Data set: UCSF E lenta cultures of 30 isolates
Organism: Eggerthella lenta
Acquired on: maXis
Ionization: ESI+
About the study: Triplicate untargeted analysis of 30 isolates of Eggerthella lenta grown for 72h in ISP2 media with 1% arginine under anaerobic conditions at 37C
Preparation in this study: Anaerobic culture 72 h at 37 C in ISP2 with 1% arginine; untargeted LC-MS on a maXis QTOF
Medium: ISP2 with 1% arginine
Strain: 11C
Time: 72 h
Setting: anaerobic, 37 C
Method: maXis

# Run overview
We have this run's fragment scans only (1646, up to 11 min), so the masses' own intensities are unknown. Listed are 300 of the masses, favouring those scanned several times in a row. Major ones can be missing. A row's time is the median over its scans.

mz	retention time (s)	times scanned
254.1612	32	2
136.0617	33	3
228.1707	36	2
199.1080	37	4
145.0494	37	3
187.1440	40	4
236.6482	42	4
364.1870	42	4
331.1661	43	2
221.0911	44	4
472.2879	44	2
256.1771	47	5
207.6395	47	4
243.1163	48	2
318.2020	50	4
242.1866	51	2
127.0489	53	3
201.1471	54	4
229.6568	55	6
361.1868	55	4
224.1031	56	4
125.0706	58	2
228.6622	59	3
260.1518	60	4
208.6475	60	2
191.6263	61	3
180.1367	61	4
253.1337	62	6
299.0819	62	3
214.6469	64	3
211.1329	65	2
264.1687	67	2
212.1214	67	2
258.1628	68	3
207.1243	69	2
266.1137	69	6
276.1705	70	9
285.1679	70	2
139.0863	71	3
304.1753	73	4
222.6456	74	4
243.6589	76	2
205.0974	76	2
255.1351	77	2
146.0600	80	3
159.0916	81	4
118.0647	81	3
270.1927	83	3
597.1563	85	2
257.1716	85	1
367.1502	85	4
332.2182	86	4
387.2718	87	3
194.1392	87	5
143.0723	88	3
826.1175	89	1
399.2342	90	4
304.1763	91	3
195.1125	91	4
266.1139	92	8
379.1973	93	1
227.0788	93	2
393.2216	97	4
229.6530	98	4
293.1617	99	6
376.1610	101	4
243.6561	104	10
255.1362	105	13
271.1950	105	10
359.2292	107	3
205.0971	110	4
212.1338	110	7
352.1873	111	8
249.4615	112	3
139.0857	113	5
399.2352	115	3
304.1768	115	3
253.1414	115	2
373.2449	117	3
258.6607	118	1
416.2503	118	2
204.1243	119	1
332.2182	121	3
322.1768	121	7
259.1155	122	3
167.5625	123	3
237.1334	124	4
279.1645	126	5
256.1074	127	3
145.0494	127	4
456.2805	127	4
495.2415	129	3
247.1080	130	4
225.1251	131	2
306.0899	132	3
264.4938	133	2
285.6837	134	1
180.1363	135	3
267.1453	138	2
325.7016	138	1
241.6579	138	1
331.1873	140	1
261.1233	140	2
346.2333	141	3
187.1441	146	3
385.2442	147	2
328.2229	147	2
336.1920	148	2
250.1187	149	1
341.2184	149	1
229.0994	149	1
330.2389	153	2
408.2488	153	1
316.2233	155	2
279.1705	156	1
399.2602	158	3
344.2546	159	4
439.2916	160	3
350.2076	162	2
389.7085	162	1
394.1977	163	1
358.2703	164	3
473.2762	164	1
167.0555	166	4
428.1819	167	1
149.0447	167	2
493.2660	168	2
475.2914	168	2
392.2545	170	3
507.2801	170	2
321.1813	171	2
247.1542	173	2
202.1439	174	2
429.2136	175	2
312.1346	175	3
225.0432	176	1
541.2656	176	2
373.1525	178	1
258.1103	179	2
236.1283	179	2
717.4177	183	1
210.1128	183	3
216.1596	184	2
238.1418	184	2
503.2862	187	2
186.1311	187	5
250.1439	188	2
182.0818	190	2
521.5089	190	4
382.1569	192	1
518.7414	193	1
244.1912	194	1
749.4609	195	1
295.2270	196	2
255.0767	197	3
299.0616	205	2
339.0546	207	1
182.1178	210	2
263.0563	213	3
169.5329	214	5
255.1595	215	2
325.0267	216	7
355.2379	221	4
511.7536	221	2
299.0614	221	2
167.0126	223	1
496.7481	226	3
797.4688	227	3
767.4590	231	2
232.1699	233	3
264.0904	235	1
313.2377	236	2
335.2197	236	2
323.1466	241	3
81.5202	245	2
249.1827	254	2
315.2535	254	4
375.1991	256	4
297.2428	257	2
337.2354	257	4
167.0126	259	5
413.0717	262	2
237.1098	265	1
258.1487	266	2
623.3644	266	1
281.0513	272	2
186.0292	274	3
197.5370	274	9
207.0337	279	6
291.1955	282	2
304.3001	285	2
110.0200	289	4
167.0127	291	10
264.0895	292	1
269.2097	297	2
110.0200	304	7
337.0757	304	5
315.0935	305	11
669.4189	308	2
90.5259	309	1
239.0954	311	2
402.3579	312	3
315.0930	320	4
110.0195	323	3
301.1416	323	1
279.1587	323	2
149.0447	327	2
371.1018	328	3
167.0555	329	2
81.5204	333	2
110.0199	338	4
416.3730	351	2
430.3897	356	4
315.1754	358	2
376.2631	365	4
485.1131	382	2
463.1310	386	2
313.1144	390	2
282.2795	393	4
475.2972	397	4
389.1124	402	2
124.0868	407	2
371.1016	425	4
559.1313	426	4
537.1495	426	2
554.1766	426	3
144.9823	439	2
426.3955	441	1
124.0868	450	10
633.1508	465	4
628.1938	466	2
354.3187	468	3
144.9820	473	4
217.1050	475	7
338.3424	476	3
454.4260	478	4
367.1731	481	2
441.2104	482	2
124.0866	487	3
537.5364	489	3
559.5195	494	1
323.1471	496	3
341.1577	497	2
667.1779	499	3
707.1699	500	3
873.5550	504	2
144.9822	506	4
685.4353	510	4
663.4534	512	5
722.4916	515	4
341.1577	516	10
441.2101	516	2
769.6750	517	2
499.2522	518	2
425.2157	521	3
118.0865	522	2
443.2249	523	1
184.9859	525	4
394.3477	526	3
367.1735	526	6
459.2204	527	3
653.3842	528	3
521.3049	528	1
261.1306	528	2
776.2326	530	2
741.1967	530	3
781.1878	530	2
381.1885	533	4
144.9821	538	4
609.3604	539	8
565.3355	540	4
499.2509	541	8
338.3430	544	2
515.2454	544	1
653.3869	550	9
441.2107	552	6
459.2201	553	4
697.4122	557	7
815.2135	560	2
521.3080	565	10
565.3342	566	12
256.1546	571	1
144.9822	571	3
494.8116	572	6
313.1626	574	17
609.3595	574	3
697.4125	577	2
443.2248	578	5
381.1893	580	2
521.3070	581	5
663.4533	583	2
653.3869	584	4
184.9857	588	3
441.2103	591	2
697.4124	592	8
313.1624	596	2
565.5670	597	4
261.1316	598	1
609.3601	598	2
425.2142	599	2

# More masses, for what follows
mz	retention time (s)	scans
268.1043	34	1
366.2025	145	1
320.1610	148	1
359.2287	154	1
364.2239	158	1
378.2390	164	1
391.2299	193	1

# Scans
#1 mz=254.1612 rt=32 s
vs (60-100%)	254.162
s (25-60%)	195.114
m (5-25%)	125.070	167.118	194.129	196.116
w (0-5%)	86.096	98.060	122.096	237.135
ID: Tentatively Verpacamide A, NC(N)=NCCCC1NC(=O)C2CCCN2C1=O or a related isomer (C11H19N5O2, [M+H]+). Estimated probability 0.66. Class: Carboxylic acids and derivatives.
Assigned peaks:
m/z 254.162 C11H20N5O2+ precursor
m/z 237.135 C11H17N4O2+ (loss of NH3)
m/z 195.114 C10H15N2O2+ (loss of CH5N3)
m/z 194.129 C10H16N3O+ (loss of CH4N2O)
m/z 167.118 C9H15N2O+ (loss of C2H5N3O)
m/z 122.096 C8H12N+
m/z 98.060 C5H8NO+
m/z 86.096 C5H12N+

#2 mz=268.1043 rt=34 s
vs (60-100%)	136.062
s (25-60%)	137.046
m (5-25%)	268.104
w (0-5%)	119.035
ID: [M+H]+ of C10H13N5O4, probably Adenosine, Nc1ncnc2c1ncn2C1OC(CO)C(O)C1O. Estimated probability 0.84. Class: Purine nucleosides.
Assigned peaks:
m/z 268.104 C10H14N5O4+ precursor
m/z 137.046 C5H5N4O+
m/z 136.062 C5H6N5+ protonated adenine
Structure candidates for C10H13N5O4 [M+H]+, most likely first:
Adenosine, Nc1ncnc2c1ncn2C1OC(CO)C(O)C1O (0.84)
other (0.16)

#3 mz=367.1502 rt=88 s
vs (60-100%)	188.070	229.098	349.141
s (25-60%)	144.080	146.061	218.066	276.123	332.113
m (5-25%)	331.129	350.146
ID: [M+H]+ of C17H22N2O7; probably 1-beta-D-Glucopyranosyl-L-tryptophan, NC(Cc1cn(C2OC(CO)C(O)C(O)C2O)c2ccccc12)C(=O)O or a near isomer. Estimated probability 0.83.
Assigned peaks:
m/z 349.141 C17H21N2O6+ (loss of H2O)
m/z 332.113 C17H18NO6+ (loss of H2O + NH3)
m/z 331.129 C17H19N2O5+ (loss of 2 H2O)
m/z 276.123 C15H18NO4+ (loss of C2H5NO3)
m/z 229.098 C13H13N2O2+
m/z 218.066 C8H12NO6+
m/z 188.070 C11H10NO2+
m/z 146.061 C9H8NO+
m/z 144.080 C10H10N+

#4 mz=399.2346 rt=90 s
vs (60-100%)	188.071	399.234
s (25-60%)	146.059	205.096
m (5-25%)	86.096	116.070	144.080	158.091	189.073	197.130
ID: Tentatively Pyroglutamylisoleucylarginine, CCC(C)C(NC(=O)C1CCC(=O)N1)C(=O)NC(CCCN=C(N)N)C(=O)O or a related isomer (C17H30N6O5, [M+H]+). Estimated probability 0.65.
Assigned peaks:
m/z 399.234 C17H31N6O5+ precursor
m/z 197.130 C10H17N2O2+
m/z 188.071 C11H10NO2+
m/z 146.059 C9H8NO+
m/z 144.080 C10H10N+
m/z 86.096 C5H12N+

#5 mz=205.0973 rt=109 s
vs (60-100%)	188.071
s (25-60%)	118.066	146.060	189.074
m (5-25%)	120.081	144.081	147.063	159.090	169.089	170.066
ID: [M+H]+ of C11H12N2O2, probably Tryptophan, NC(Cc1c[nH]c2ccccc12)C(=O)O. Estimated probability 0.85. Class: Indoles and derivatives.
Assigned peaks:
m/z 188.071 C11H10NO2+ (loss of NH3)
m/z 146.060 C9H8NO+ (loss of C2H5NO)
m/z 144.081 C10H10N+ (loss of CH3NO2)
m/z 120.081 C8H10N+ (loss of C3H3NO2)
m/z 118.066 C8H8N+ from *c1c[nH]c2ccccc12
Structure candidates for C11H12N2O2 [M+H]+, most likely first:
Tryptophan, NC(Cc1c[nH]c2ccccc12)C(=O)O (0.85)
other (0.15)

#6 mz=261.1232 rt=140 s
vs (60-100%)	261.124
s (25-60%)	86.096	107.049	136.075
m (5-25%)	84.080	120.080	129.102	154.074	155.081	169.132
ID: Tentatively cyclo(tyrosyl-prolyl), O=C1NC(Cc2ccc(O)cc2)C(=O)N2CCCC12 or a related isomer (C14H16N2O3, [M+H]+). Estimated probability 0.67. Class: Carboxylic acids and derivatives.
Assigned peaks:
m/z 261.124 C14H17N2O3+ precursor
m/z 155.081 C7H11N2O2+
m/z 154.074 C7H10N2O2+•
m/z 136.075 C8H10NO+
m/z 129.102 C6H13N2O+
m/z 120.080 C8H10N+
m/z 107.049 C7H7O+
m/z 86.096 C5H12N+
m/z 84.080 C5H10N+

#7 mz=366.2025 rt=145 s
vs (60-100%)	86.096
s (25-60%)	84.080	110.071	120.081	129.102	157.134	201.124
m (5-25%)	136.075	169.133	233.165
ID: Tentatively Leu-Phe-Ser, CC(C)CC(N)C(=O)NC(Cc1ccccc1)C(=O)NC(CO)C(=O)O or a related isomer (C18H27N3O5, [M+H]+). Estimated probability 0.51. Class: Polypeptides.
Assigned peaks:
m/z 233.165 C14H21N2O+
m/z 201.124 C9H17N2O3+
m/z 157.134 C8H17N2O+
m/z 136.075 C8H10NO+
m/z 129.102 C6H13N2O+
m/z 120.081 C8H10N+
m/z 110.071 C5H8N3+
m/z 86.096 C5H12N+
m/z 84.080 C5H10N+

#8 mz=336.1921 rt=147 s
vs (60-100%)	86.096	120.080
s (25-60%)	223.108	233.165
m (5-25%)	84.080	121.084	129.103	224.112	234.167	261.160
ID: Tentatively Leu-Phe-Gly, CC(C)CC(N)C(=O)NC(Cc1ccccc1)C(=O)NCC(=O)O or a related isomer (C17H25N3O4, [M+H]+). Estimated probability 0.52. Class: Polypeptides.
Assigned peaks:
m/z 261.160 C15H21N2O2+ (loss of C2H5NO2)
m/z 233.165 C14H21N2O+
m/z 223.108 C11H15N2O3+
m/z 129.103 C6H13N2O+
m/z 120.080 C8H10N+
m/z 86.096 C5H12N+
m/z 84.080 C5H10N+
Structure candidates for C17H25N3O4 [M+H]+, most likely first:
Leu-Phe-Gly, CC(C)CC(N)C(=O)NC(Cc1ccccc1)C(=O)NCC(=O)O (0.38)
Ile-Phe-Gly, CCC(C)C(N)C(=O)NC(Cc1ccccc1)C(=O)NCC(=O)O (0.07)
other (0.55)

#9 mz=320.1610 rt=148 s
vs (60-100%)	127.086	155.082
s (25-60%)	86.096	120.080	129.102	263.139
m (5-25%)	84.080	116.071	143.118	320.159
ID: Tentatively Gly-Phe-Pro, NCC(=O)NC(Cc1ccccc1)C(=O)N1CCCC1C(=O)O or a related isomer (C16H21N3O4, [M+H]+). Estimated probability 0.50.
Assigned peaks:
m/z 320.159 C16H22N3O4+ precursor
m/z 263.139 C14H19N2O3+ (loss of C2H3NO)
m/z 155.082 C7H11N2O2+
m/z 143.118 C7H15N2O+
m/z 129.102 C6H13N2O+
m/z 127.086 C6H11N2O+
m/z 120.080 C8H10N+
m/z 116.071 C5H10NO2+
m/z 86.096 C5H12N+
m/z 84.080 C5H10N+
Structure candidates for C16H21N3O4 [M+H]+, most likely first:
Gly-Phe-Pro, NCC(=O)NC(Cc1ccccc1)C(=O)N1CCCC1C(=O)O (0.10)
Gly-Pro-Phe, NCC(=O)N1CCCC1C(=O)NC(Cc1ccccc1)C(=O)O (0.10)
other (0.80)

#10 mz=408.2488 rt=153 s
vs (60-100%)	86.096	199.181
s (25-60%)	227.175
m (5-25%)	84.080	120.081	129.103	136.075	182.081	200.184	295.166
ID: [M+H]+ of C21H33N3O5; probably Leu-Leu-Tyr, CC(C)CC(N)C(=O)NC(CC(C)C)C(=O)NC(Cc1ccc(O)cc1)C(=O)O or a near isomer. Estimated probability 0.89. Class: Polypeptides.
Assigned peaks:
m/z 295.166 C15H23N2O4+
m/z 227.175 C12H23N2O2+
m/z 199.181 C11H23N2O+
m/z 182.081 C9H12NO3+
m/z 136.075 C8H10NO+
m/z 129.103 C6H13N2O+
m/z 120.081 C8H10N+
m/z 86.096 C5H12N+
m/z 84.080 C5H10N+
Structure candidates for C21H33N3O5 [M+H]+, most likely first:
Leu-Leu-Tyr, CC(C)CC(N)C(=O)NC(CC(C)C)C(=O)NC(Cc1ccc(O)cc1)C(=O)O (0.07)
Leu-Ile-Tyr, CCC(C)C(NC(=O)C(N)CC(C)C)C(=O)NC(Cc1ccc(O)cc1)C(=O)O (0.05)
Ile-Leu-Tyr, CCC(C)C(N)C(=O)NC(CC(C)C)C(=O)NC(Cc1ccc(O)cc1)C(=O)O (0.03)
other (0.85)

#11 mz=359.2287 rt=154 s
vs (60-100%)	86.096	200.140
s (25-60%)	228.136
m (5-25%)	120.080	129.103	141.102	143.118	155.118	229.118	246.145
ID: Tentatively Leu-Asn-Ile, CCC(C)C(NC(=O)C(CC(N)=O)NC(=O)C(N)CC(C)C)C(=O)O or a related isomer (C16H30N4O5, [M+H]+). Estimated probability 0.51.
Assigned peaks:
m/z 246.145 C10H20N3O4+
m/z 229.118 C10H17N2O4+
m/z 228.136 C10H18N3O3+
m/z 200.140 C9H18N3O2+
m/z 155.118 C8H15N2O+
m/z 143.118 C7H15N2O+
m/z 141.102 C7H13N2O+
m/z 129.103 C6H13N2O+
m/z 120.080 C8H10N+
m/z 86.096 C5H12N+

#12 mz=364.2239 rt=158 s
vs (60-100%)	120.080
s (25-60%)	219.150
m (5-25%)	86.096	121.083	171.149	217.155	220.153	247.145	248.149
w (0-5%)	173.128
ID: Tentatively Val-Phe-Val, CC(C)C(N)C(=O)NC(Cc1ccccc1)C(=O)NC(C(=O)O)C(C)C or a related isomer (C19H29N3O4, [M+H]+). Estimated probability 0.52.
Assigned peaks:
m/z 247.145 C14H19N2O2+
m/z 219.150 C13H19N2O+
m/z 217.155 C10H21N2O3+
m/z 173.128 C8H17N2O2+
m/z 171.149 C9H19N2O+
m/z 120.080 C8H10N+
m/z 86.096 C5H12N+

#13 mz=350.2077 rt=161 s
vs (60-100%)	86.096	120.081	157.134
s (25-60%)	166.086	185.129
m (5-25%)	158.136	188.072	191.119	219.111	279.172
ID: Tentatively Ala-Leu-Phe, CC(C)CC(NC(=O)C(C)N)C(=O)NC(Cc1ccccc1)C(=O)O or a related isomer (C18H27N3O4, [M+H]+). Estimated probability 0.53. Class: Polypeptides.
Assigned peaks:
m/z 279.172 C15H23N2O3+ (loss of C3H5NO)
m/z 191.119 C11H15N2O+
m/z 188.072 C11H10NO2+
m/z 185.129 C9H17N2O2+
m/z 166.086 C9H12NO2+
m/z 157.134 C8H17N2O+
m/z 120.081 C8H10N+
m/z 86.096 C5H12N+
Structure candidates for C18H27N3O4 [M+H]+, most likely first:
Ala-Leu-Phe, CC(C)CC(NC(=O)C(C)N)C(=O)NC(Cc1ccccc1)C(=O)O (0.40)
Ala-Ile-Phe, CCC(C)C(NC(=O)C(C)N)C(=O)NC(Cc1ccccc1)C(=O)O (0.04)
Ala-Phe-Leu, CC(C)CC(NC(=O)C(Cc1ccccc1)NC(=O)C(C)N)C(=O)O (0.03)
other (0.53)

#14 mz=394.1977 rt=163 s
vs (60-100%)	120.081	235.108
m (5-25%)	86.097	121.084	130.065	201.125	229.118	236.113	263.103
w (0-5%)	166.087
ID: Tentatively Leu-Phe-Asp, CC(C)CC(N)C(=O)NC(Cc1ccccc1)C(=O)NC(CC(=O)O)C(=O)O or a related isomer (C19H27N3O6, [M+H]+). Estimated probability 0.51.
Assigned peaks:
m/z 263.103 C13H15N2O4+
m/z 235.108 C12H15N2O3+
m/z 229.118 C10H17N2O4+
m/z 201.125 C9H17N2O3+
m/z 166.087 C9H12NO2+
m/z 130.065 C9H8N+
m/z 120.081 C8H10N+
m/z 86.097 C5H12N+

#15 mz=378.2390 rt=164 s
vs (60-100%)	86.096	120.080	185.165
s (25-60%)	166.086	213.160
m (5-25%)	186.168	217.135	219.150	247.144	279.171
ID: Tentatively Val-Leu-Phe, CC(C)CC(NC(=O)C(N)C(C)C)C(=O)NC(Cc1ccccc1)C(=O)O or a related isomer (C20H31N3O4, [M+H]+). Estimated probability 0.51.
Assigned peaks:
m/z 279.171 C15H23N2O3+ (loss of C5H9NO)
m/z 247.144 C14H19N2O2+
m/z 219.150 C13H19N2O+
m/z 217.135 C13H17N2O+
m/z 213.160 C11H21N2O2+
m/z 185.165 C10H21N2O+
m/z 166.086 C9H12NO2+
m/z 120.080 C8H10N+
m/z 86.096 C5H12N+

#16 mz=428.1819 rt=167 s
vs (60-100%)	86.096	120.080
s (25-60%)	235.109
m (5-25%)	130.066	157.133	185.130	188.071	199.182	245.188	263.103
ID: Tentatively Asp-Phe-Phe, NC(CC(=O)O)C(=O)NC(Cc1ccccc1)C(=O)NC(Cc1ccccc1)C(=O)O or a related isomer (C22H25N3O6, [M+H]+). Estimated probability 0.51.
Assigned peaks:
m/z 263.103 C13H15N2O4+
m/z 235.109 C12H15N2O3+
m/z 188.071 C11H10NO2+
m/z 157.133 C8H17N2O+
m/z 120.080 C8H10N+
m/z 86.096 C5H12N+

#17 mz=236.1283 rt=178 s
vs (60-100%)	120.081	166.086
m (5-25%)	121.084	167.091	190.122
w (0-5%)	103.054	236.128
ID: Phe-C4:0, C13H17NO3, [M+H]+, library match (level 2). SMILES O=C(CCC)NC(Cc1ccccc1)C(=O)O.
Assigned peaks:
m/z 236.128 C13H18NO3+ precursor
m/z 190.122 C12H16NO+ (loss of CH2O2)
m/z 166.086 C9H12NO2+ from *NC(Cc1ccccc1)C(=O)O
m/z 120.081 C8H10N+ phenylalanine immonium
m/z 103.054 C8H7+

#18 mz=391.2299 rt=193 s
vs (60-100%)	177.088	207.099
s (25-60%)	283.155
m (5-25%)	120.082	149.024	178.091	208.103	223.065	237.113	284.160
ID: [M+H]+ of C15H30N6O6, probably Hexa(methoxymethyl)melamine, COCN(COC)c1nc(N(COC)COC)nc(N(COC)COC)n1. Estimated probability 0.83. Class: Organonitrogen compounds.
Assigned peaks:
m/z 283.155 C13H21N3O4+•
m/z 149.024 C8H5O3+
m/z 120.082 C8H10N+
Structure candidates for C15H30N6O6 [M+H]+, most likely first:
Hexa(methoxymethyl)melamine, COCN(COC)c1nc(N(COC)COC)nc(N(COC)COC)n1 (0.83)
COCN(Cc1nc(N(COC)COC)nc(N(COC)COC)n1)OC (0.04)
COCNC(OC)c1nc(N(COC)COC)nc(N(COC)COC)n1 (0.03)
other (0.10)

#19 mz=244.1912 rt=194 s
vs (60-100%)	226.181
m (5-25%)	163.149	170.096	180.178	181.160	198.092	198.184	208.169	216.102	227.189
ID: [M+H]+ of C13H25NO3; probably N-Undecanoylglycine, CCCCCCCCCCC(=O)NCC(=O)O or a near isomer. Estimated probability 0.79.
Assigned peaks:
m/z 226.181 C13H24NO2+ (loss of H2O)
m/z 208.169 C13H22NO+ (loss of 2 H2O)
m/z 181.160 C12H21O+ (loss of CH5NO2)
m/z 163.149 C12H19+

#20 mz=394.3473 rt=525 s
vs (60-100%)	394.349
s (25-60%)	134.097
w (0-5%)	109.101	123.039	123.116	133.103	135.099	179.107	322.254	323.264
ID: [M+H]+ of C28H43N, probably DODPA, CC(C)(C)CC(C)(C)c1ccc(Nc2ccc(C(C)(C)CC(C)(C)C)cc2)cc1. Estimated probability 0.79. Class: Benzene and substituted derivatives.
Assigned peaks:
m/z 394.349 C28H44N+ precursor
m/z 322.254 C23H32N+ from *C(C)(C)c1ccc(Nc2ccc(C(C)(C)CC(C)(C)C)cc2)cc1
m/z 134.097 C9H12N+
m/z 123.116 C9H15+
m/z 109.101 C8H13+
Structure candidates for C28H43N [M+H]+, most likely first:
DODPA, CC(C)(C)CC(C)(C)c1ccc(Nc2ccc(C(C)(C)CC(C)(C)C)cc2)cc1 (0.79)
other (0.21)

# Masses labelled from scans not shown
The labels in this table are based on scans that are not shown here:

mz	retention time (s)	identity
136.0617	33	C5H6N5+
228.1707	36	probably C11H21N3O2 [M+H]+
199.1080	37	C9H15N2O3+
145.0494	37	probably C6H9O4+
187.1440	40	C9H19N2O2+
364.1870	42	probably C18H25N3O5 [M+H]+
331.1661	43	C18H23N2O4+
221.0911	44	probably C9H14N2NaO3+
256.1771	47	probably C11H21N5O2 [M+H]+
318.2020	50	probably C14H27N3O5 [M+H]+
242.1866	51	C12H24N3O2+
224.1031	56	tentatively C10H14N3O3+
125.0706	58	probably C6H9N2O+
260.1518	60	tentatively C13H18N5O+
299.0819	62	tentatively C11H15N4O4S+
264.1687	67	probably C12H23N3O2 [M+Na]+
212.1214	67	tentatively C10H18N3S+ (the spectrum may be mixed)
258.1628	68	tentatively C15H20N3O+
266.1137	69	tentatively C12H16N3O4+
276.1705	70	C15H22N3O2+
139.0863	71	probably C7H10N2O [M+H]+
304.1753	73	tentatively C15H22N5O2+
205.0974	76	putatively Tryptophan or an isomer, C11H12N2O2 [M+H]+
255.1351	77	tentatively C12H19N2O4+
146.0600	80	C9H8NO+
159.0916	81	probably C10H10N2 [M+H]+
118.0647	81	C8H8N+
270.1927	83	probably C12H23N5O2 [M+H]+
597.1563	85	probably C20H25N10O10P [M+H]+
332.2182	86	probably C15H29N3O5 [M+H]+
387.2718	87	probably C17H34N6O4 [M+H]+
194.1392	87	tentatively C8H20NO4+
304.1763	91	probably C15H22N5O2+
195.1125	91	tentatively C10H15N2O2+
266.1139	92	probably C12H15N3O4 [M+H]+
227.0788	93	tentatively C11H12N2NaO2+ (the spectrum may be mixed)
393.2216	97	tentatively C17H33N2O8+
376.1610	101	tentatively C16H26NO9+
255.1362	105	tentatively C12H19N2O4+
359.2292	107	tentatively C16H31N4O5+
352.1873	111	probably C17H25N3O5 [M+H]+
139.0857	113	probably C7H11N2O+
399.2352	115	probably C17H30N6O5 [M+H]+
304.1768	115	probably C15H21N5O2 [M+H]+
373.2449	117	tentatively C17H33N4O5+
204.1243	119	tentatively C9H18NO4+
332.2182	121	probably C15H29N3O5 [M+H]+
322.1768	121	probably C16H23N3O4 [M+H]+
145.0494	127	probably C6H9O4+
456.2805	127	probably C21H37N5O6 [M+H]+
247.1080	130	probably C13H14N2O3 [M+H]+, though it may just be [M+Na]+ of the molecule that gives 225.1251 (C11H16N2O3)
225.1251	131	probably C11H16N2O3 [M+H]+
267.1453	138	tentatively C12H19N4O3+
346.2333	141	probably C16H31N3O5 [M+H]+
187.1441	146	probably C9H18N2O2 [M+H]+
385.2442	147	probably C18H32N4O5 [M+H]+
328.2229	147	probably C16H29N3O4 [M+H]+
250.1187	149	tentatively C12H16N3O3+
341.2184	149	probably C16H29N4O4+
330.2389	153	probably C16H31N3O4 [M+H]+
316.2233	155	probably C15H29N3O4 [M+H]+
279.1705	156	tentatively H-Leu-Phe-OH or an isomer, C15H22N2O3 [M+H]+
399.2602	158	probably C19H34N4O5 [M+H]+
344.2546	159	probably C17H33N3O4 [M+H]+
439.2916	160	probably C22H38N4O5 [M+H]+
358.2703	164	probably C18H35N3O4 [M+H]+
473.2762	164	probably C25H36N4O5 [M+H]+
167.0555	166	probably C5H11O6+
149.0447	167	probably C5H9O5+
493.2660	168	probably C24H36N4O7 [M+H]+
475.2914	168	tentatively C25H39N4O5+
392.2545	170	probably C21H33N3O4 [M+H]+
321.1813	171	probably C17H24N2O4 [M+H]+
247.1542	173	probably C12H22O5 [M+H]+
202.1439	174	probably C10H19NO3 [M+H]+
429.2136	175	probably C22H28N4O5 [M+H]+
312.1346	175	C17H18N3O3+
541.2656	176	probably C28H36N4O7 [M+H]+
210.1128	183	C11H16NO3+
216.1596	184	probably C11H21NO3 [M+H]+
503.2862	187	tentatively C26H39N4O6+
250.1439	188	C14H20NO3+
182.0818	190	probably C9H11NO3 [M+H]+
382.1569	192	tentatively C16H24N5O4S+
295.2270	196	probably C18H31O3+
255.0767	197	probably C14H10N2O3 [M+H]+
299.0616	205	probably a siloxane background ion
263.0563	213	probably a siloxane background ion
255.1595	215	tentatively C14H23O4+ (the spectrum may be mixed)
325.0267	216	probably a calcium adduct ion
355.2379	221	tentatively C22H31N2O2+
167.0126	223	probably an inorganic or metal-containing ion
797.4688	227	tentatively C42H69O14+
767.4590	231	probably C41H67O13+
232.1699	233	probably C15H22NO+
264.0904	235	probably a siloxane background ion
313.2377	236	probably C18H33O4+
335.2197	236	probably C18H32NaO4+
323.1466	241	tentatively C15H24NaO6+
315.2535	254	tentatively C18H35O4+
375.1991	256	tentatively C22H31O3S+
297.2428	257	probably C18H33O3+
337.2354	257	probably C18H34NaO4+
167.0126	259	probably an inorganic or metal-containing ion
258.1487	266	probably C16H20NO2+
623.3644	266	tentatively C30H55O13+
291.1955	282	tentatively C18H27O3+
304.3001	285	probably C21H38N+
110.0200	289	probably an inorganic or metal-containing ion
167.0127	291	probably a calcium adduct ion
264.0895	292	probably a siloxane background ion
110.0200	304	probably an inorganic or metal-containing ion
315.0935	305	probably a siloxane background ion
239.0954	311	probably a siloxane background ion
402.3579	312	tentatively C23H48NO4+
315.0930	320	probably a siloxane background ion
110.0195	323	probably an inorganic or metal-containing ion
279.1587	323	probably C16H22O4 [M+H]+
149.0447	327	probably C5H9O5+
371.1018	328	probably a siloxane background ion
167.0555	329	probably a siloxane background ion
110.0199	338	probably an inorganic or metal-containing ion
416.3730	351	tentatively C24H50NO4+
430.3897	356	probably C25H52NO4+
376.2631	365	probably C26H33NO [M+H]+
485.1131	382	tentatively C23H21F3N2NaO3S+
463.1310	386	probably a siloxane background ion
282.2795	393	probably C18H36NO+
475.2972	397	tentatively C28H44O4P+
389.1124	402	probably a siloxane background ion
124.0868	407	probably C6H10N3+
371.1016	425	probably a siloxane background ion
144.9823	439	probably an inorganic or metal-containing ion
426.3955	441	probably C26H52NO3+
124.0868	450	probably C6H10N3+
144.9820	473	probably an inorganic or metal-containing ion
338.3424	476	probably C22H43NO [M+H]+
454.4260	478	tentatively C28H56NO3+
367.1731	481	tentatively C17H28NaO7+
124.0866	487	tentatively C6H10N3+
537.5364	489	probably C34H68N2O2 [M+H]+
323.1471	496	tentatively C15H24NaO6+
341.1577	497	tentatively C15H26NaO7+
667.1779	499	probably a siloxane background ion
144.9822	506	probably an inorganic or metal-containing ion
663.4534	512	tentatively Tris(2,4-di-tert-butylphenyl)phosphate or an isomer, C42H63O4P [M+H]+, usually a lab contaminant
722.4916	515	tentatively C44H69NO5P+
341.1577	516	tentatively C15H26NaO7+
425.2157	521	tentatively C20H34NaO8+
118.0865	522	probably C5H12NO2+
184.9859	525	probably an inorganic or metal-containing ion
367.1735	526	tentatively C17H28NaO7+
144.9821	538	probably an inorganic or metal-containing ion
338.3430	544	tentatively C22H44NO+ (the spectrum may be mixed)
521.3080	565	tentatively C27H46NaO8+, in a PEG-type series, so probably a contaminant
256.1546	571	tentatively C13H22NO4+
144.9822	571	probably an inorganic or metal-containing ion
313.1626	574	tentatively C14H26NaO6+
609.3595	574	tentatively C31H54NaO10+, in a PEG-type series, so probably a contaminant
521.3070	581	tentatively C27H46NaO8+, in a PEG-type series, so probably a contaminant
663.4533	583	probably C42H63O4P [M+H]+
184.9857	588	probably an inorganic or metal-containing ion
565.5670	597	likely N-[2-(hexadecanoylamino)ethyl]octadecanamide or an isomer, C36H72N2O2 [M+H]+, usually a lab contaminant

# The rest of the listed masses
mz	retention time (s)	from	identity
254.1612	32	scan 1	tentatively Verpacamide A or an isomer, C11H19N5O2 [M+H]+
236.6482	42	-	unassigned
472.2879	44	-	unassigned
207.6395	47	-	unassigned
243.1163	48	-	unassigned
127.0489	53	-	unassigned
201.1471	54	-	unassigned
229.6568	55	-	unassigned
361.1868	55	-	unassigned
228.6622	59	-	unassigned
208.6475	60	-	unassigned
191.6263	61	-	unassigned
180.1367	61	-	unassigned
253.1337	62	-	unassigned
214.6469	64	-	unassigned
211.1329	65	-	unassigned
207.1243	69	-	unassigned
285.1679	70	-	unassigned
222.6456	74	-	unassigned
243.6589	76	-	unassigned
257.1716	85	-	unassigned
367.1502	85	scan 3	likely 1-beta-D-Glucopyranosyl-L-tryptophan or an isomer, C17H22N2O7 [M+H]+
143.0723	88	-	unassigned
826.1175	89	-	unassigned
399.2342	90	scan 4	tentatively Pyroglutamylisoleucylarginine or an isomer, C17H30N6O5 [M+H]+
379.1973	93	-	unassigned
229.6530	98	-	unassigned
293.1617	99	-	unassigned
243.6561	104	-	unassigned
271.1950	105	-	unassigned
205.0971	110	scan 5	likely Tryptophan, C11H12N2O2 [M+H]+
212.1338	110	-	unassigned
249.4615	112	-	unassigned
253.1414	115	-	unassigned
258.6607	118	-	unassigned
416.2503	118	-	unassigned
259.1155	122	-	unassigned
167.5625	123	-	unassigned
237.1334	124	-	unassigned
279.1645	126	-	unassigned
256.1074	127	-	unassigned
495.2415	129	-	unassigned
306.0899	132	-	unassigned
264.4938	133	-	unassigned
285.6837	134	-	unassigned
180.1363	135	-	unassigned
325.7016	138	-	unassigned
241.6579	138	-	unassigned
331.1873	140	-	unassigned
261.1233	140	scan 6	tentatively cyclo(tyrosyl-prolyl) or an isomer, C14H16N2O3 [M+H]+
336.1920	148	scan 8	tentatively Leu-Phe-Gly or an isomer, C17H25N3O4 [M+H]+
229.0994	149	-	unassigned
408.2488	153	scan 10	likely Leu-Leu-Tyr or an isomer, C21H33N3O5 [M+H]+
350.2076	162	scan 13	tentatively Ala-Leu-Phe or an isomer, C18H27N3O4 [M+H]+
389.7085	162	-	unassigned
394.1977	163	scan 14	tentatively Leu-Phe-Asp or an isomer, C19H27N3O6 [M+H]+
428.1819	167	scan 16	tentatively Asp-Phe-Phe or an isomer, C22H25N3O6 [M+H]+
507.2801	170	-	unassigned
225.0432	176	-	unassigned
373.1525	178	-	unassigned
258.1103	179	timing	probably [M+Na]+ of the molecule that gives 236.1283 (putatively Phe-C4:0)
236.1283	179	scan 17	putatively Phe-C4:0, C13H17NO3 [M+H]+
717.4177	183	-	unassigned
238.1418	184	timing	probably [M+Na]+ of the molecule that gives 216.1596 (C11H21NO3)
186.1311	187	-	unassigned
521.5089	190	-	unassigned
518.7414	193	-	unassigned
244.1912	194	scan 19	likely N-Undecanoylglycine or an isomer, C13H25NO3 [M+H]+
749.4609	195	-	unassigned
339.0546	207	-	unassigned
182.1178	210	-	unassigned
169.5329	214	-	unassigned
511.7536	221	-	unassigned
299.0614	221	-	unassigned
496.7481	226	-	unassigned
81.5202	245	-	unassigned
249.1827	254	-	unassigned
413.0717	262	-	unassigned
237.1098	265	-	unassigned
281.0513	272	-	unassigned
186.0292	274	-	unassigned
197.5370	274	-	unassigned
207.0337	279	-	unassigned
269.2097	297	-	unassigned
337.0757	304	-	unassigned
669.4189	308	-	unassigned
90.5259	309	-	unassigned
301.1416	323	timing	probably [M+Na]+ of the molecule that gives 279.1587 (C16H22O4)
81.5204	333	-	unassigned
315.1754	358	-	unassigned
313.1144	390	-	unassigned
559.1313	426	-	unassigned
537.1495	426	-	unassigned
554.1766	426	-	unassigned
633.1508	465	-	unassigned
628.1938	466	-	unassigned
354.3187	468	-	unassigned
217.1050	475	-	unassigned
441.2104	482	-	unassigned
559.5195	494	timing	probably [M+Na]+ of the molecule that gives 537.5364 (C34H68N2O2)
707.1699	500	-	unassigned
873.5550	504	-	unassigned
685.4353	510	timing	probably [M+Na]+ of the molecule that gives 663.4534 (tentatively Tris(2,4-di-tert-butylphenyl)phosphate or an isomer), usually a lab contaminant
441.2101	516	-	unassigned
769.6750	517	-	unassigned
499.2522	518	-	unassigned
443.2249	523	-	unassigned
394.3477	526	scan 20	likely DODPA, C28H43N [M+H]+, usually a lab contaminant
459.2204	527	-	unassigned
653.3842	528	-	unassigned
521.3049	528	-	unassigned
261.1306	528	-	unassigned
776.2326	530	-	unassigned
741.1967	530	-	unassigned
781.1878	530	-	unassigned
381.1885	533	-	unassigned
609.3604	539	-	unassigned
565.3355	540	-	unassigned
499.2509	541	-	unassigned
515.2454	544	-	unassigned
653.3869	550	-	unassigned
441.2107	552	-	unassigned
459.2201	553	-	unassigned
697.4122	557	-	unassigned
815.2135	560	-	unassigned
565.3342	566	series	likely an ethoxylated polymer, in a series with steps of C2H4O
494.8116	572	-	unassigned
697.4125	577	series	likely an ethoxylated polymer, in a series with steps of C2H4O
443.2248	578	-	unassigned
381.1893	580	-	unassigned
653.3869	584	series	likely an ethoxylated polymer, in a series with steps of C2H4O
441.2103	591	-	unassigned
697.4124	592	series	likely an ethoxylated polymer, in a series with steps of C2H4O
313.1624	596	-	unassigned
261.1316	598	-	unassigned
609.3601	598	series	likely an ethoxylated polymer, in a series with steps of C2H4O
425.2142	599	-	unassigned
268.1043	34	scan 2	likely Adenosine, C10H13N5O4 [M+H]+
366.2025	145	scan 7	tentatively Leu-Phe-Ser or an isomer, C18H27N3O5 [M+H]+
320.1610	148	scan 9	tentatively Gly-Phe-Pro or an isomer, C16H21N3O4 [M+H]+
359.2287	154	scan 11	tentatively Leu-Asn-Ile or an isomer, C16H30N4O5 [M+H]+
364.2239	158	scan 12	tentatively Val-Phe-Val or an isomer, C19H29N3O4 [M+H]+
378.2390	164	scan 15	tentatively Val-Leu-Phe or an isomer, C20H31N3O4 [M+H]+
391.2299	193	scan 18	likely Hexa(methoxymethyl)melamine, C15H30N6O6 [M+H]+, usually a lab contaminant

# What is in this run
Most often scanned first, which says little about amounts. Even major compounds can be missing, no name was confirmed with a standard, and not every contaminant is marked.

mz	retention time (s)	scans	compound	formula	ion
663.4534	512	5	tentatively Tris(2,4-di-tert-butylphenyl)phosphate or an isomer, usually a lab contaminant	C42H63O4P	[M+H]+
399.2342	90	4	tentatively Pyroglutamylisoleucylarginine or an isomer	C17H30N6O5	[M+H]+
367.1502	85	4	likely 1-beta-D-Glucopyranosyl-L-tryptophan or an isomer	C17H22N2O7	[M+H]+
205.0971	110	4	likely Tryptophan	C11H12N2O2	[M+H]+
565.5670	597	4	likely N-[2-(hexadecanoylamino)ethyl]octadecanamide or an isomer, usually a lab contaminant	C36H72N2O2	[M+H]+
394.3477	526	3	likely DODPA, usually a lab contaminant	C28H43N	[M+H]+
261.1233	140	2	tentatively cyclo(tyrosyl-prolyl) or an isomer	C14H16N2O3	[M+H]+
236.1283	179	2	putatively Phe-C4:0	C13H17NO3	[M+H]+
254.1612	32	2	tentatively Verpacamide A or an isomer	C11H19N5O2	[M+H]+
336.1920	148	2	tentatively Leu-Phe-Gly or an isomer	C17H25N3O4	[M+H]+
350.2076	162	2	tentatively Ala-Leu-Phe or an isomer	C18H27N3O4	[M+H]+
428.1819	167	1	tentatively Asp-Phe-Phe or an isomer	C22H25N3O6	[M+H]+
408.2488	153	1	likely Leu-Leu-Tyr or an isomer	C21H33N3O5	[M+H]+
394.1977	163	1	tentatively Leu-Phe-Asp or an isomer	C19H27N3O6	[M+H]+
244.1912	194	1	likely N-Undecanoylglycine or an isomer	C13H25NO3	[M+H]+
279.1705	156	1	tentatively H-Leu-Phe-OH or an isomer	C15H22N2O3	[M+H]+
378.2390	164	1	tentatively Val-Leu-Phe or an isomer	C20H31N3O4	[M+H]+
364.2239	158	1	tentatively Val-Phe-Val or an isomer	C19H29N3O4	[M+H]+
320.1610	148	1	tentatively Gly-Phe-Pro or an isomer	C16H21N3O4	[M+H]+
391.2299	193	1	likely Hexa(methoxymethyl)melamine, usually a lab contaminant	C15H30N6O6	[M+H]+
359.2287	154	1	tentatively Leu-Asn-Ile or an isomer	C16H30N4O5	[M+H]+
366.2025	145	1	tentatively Leu-Phe-Ser or an isomer	C18H27N3O5	[M+H]+
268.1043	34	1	likely Adenosine	C10H13N5O4	[M+H]+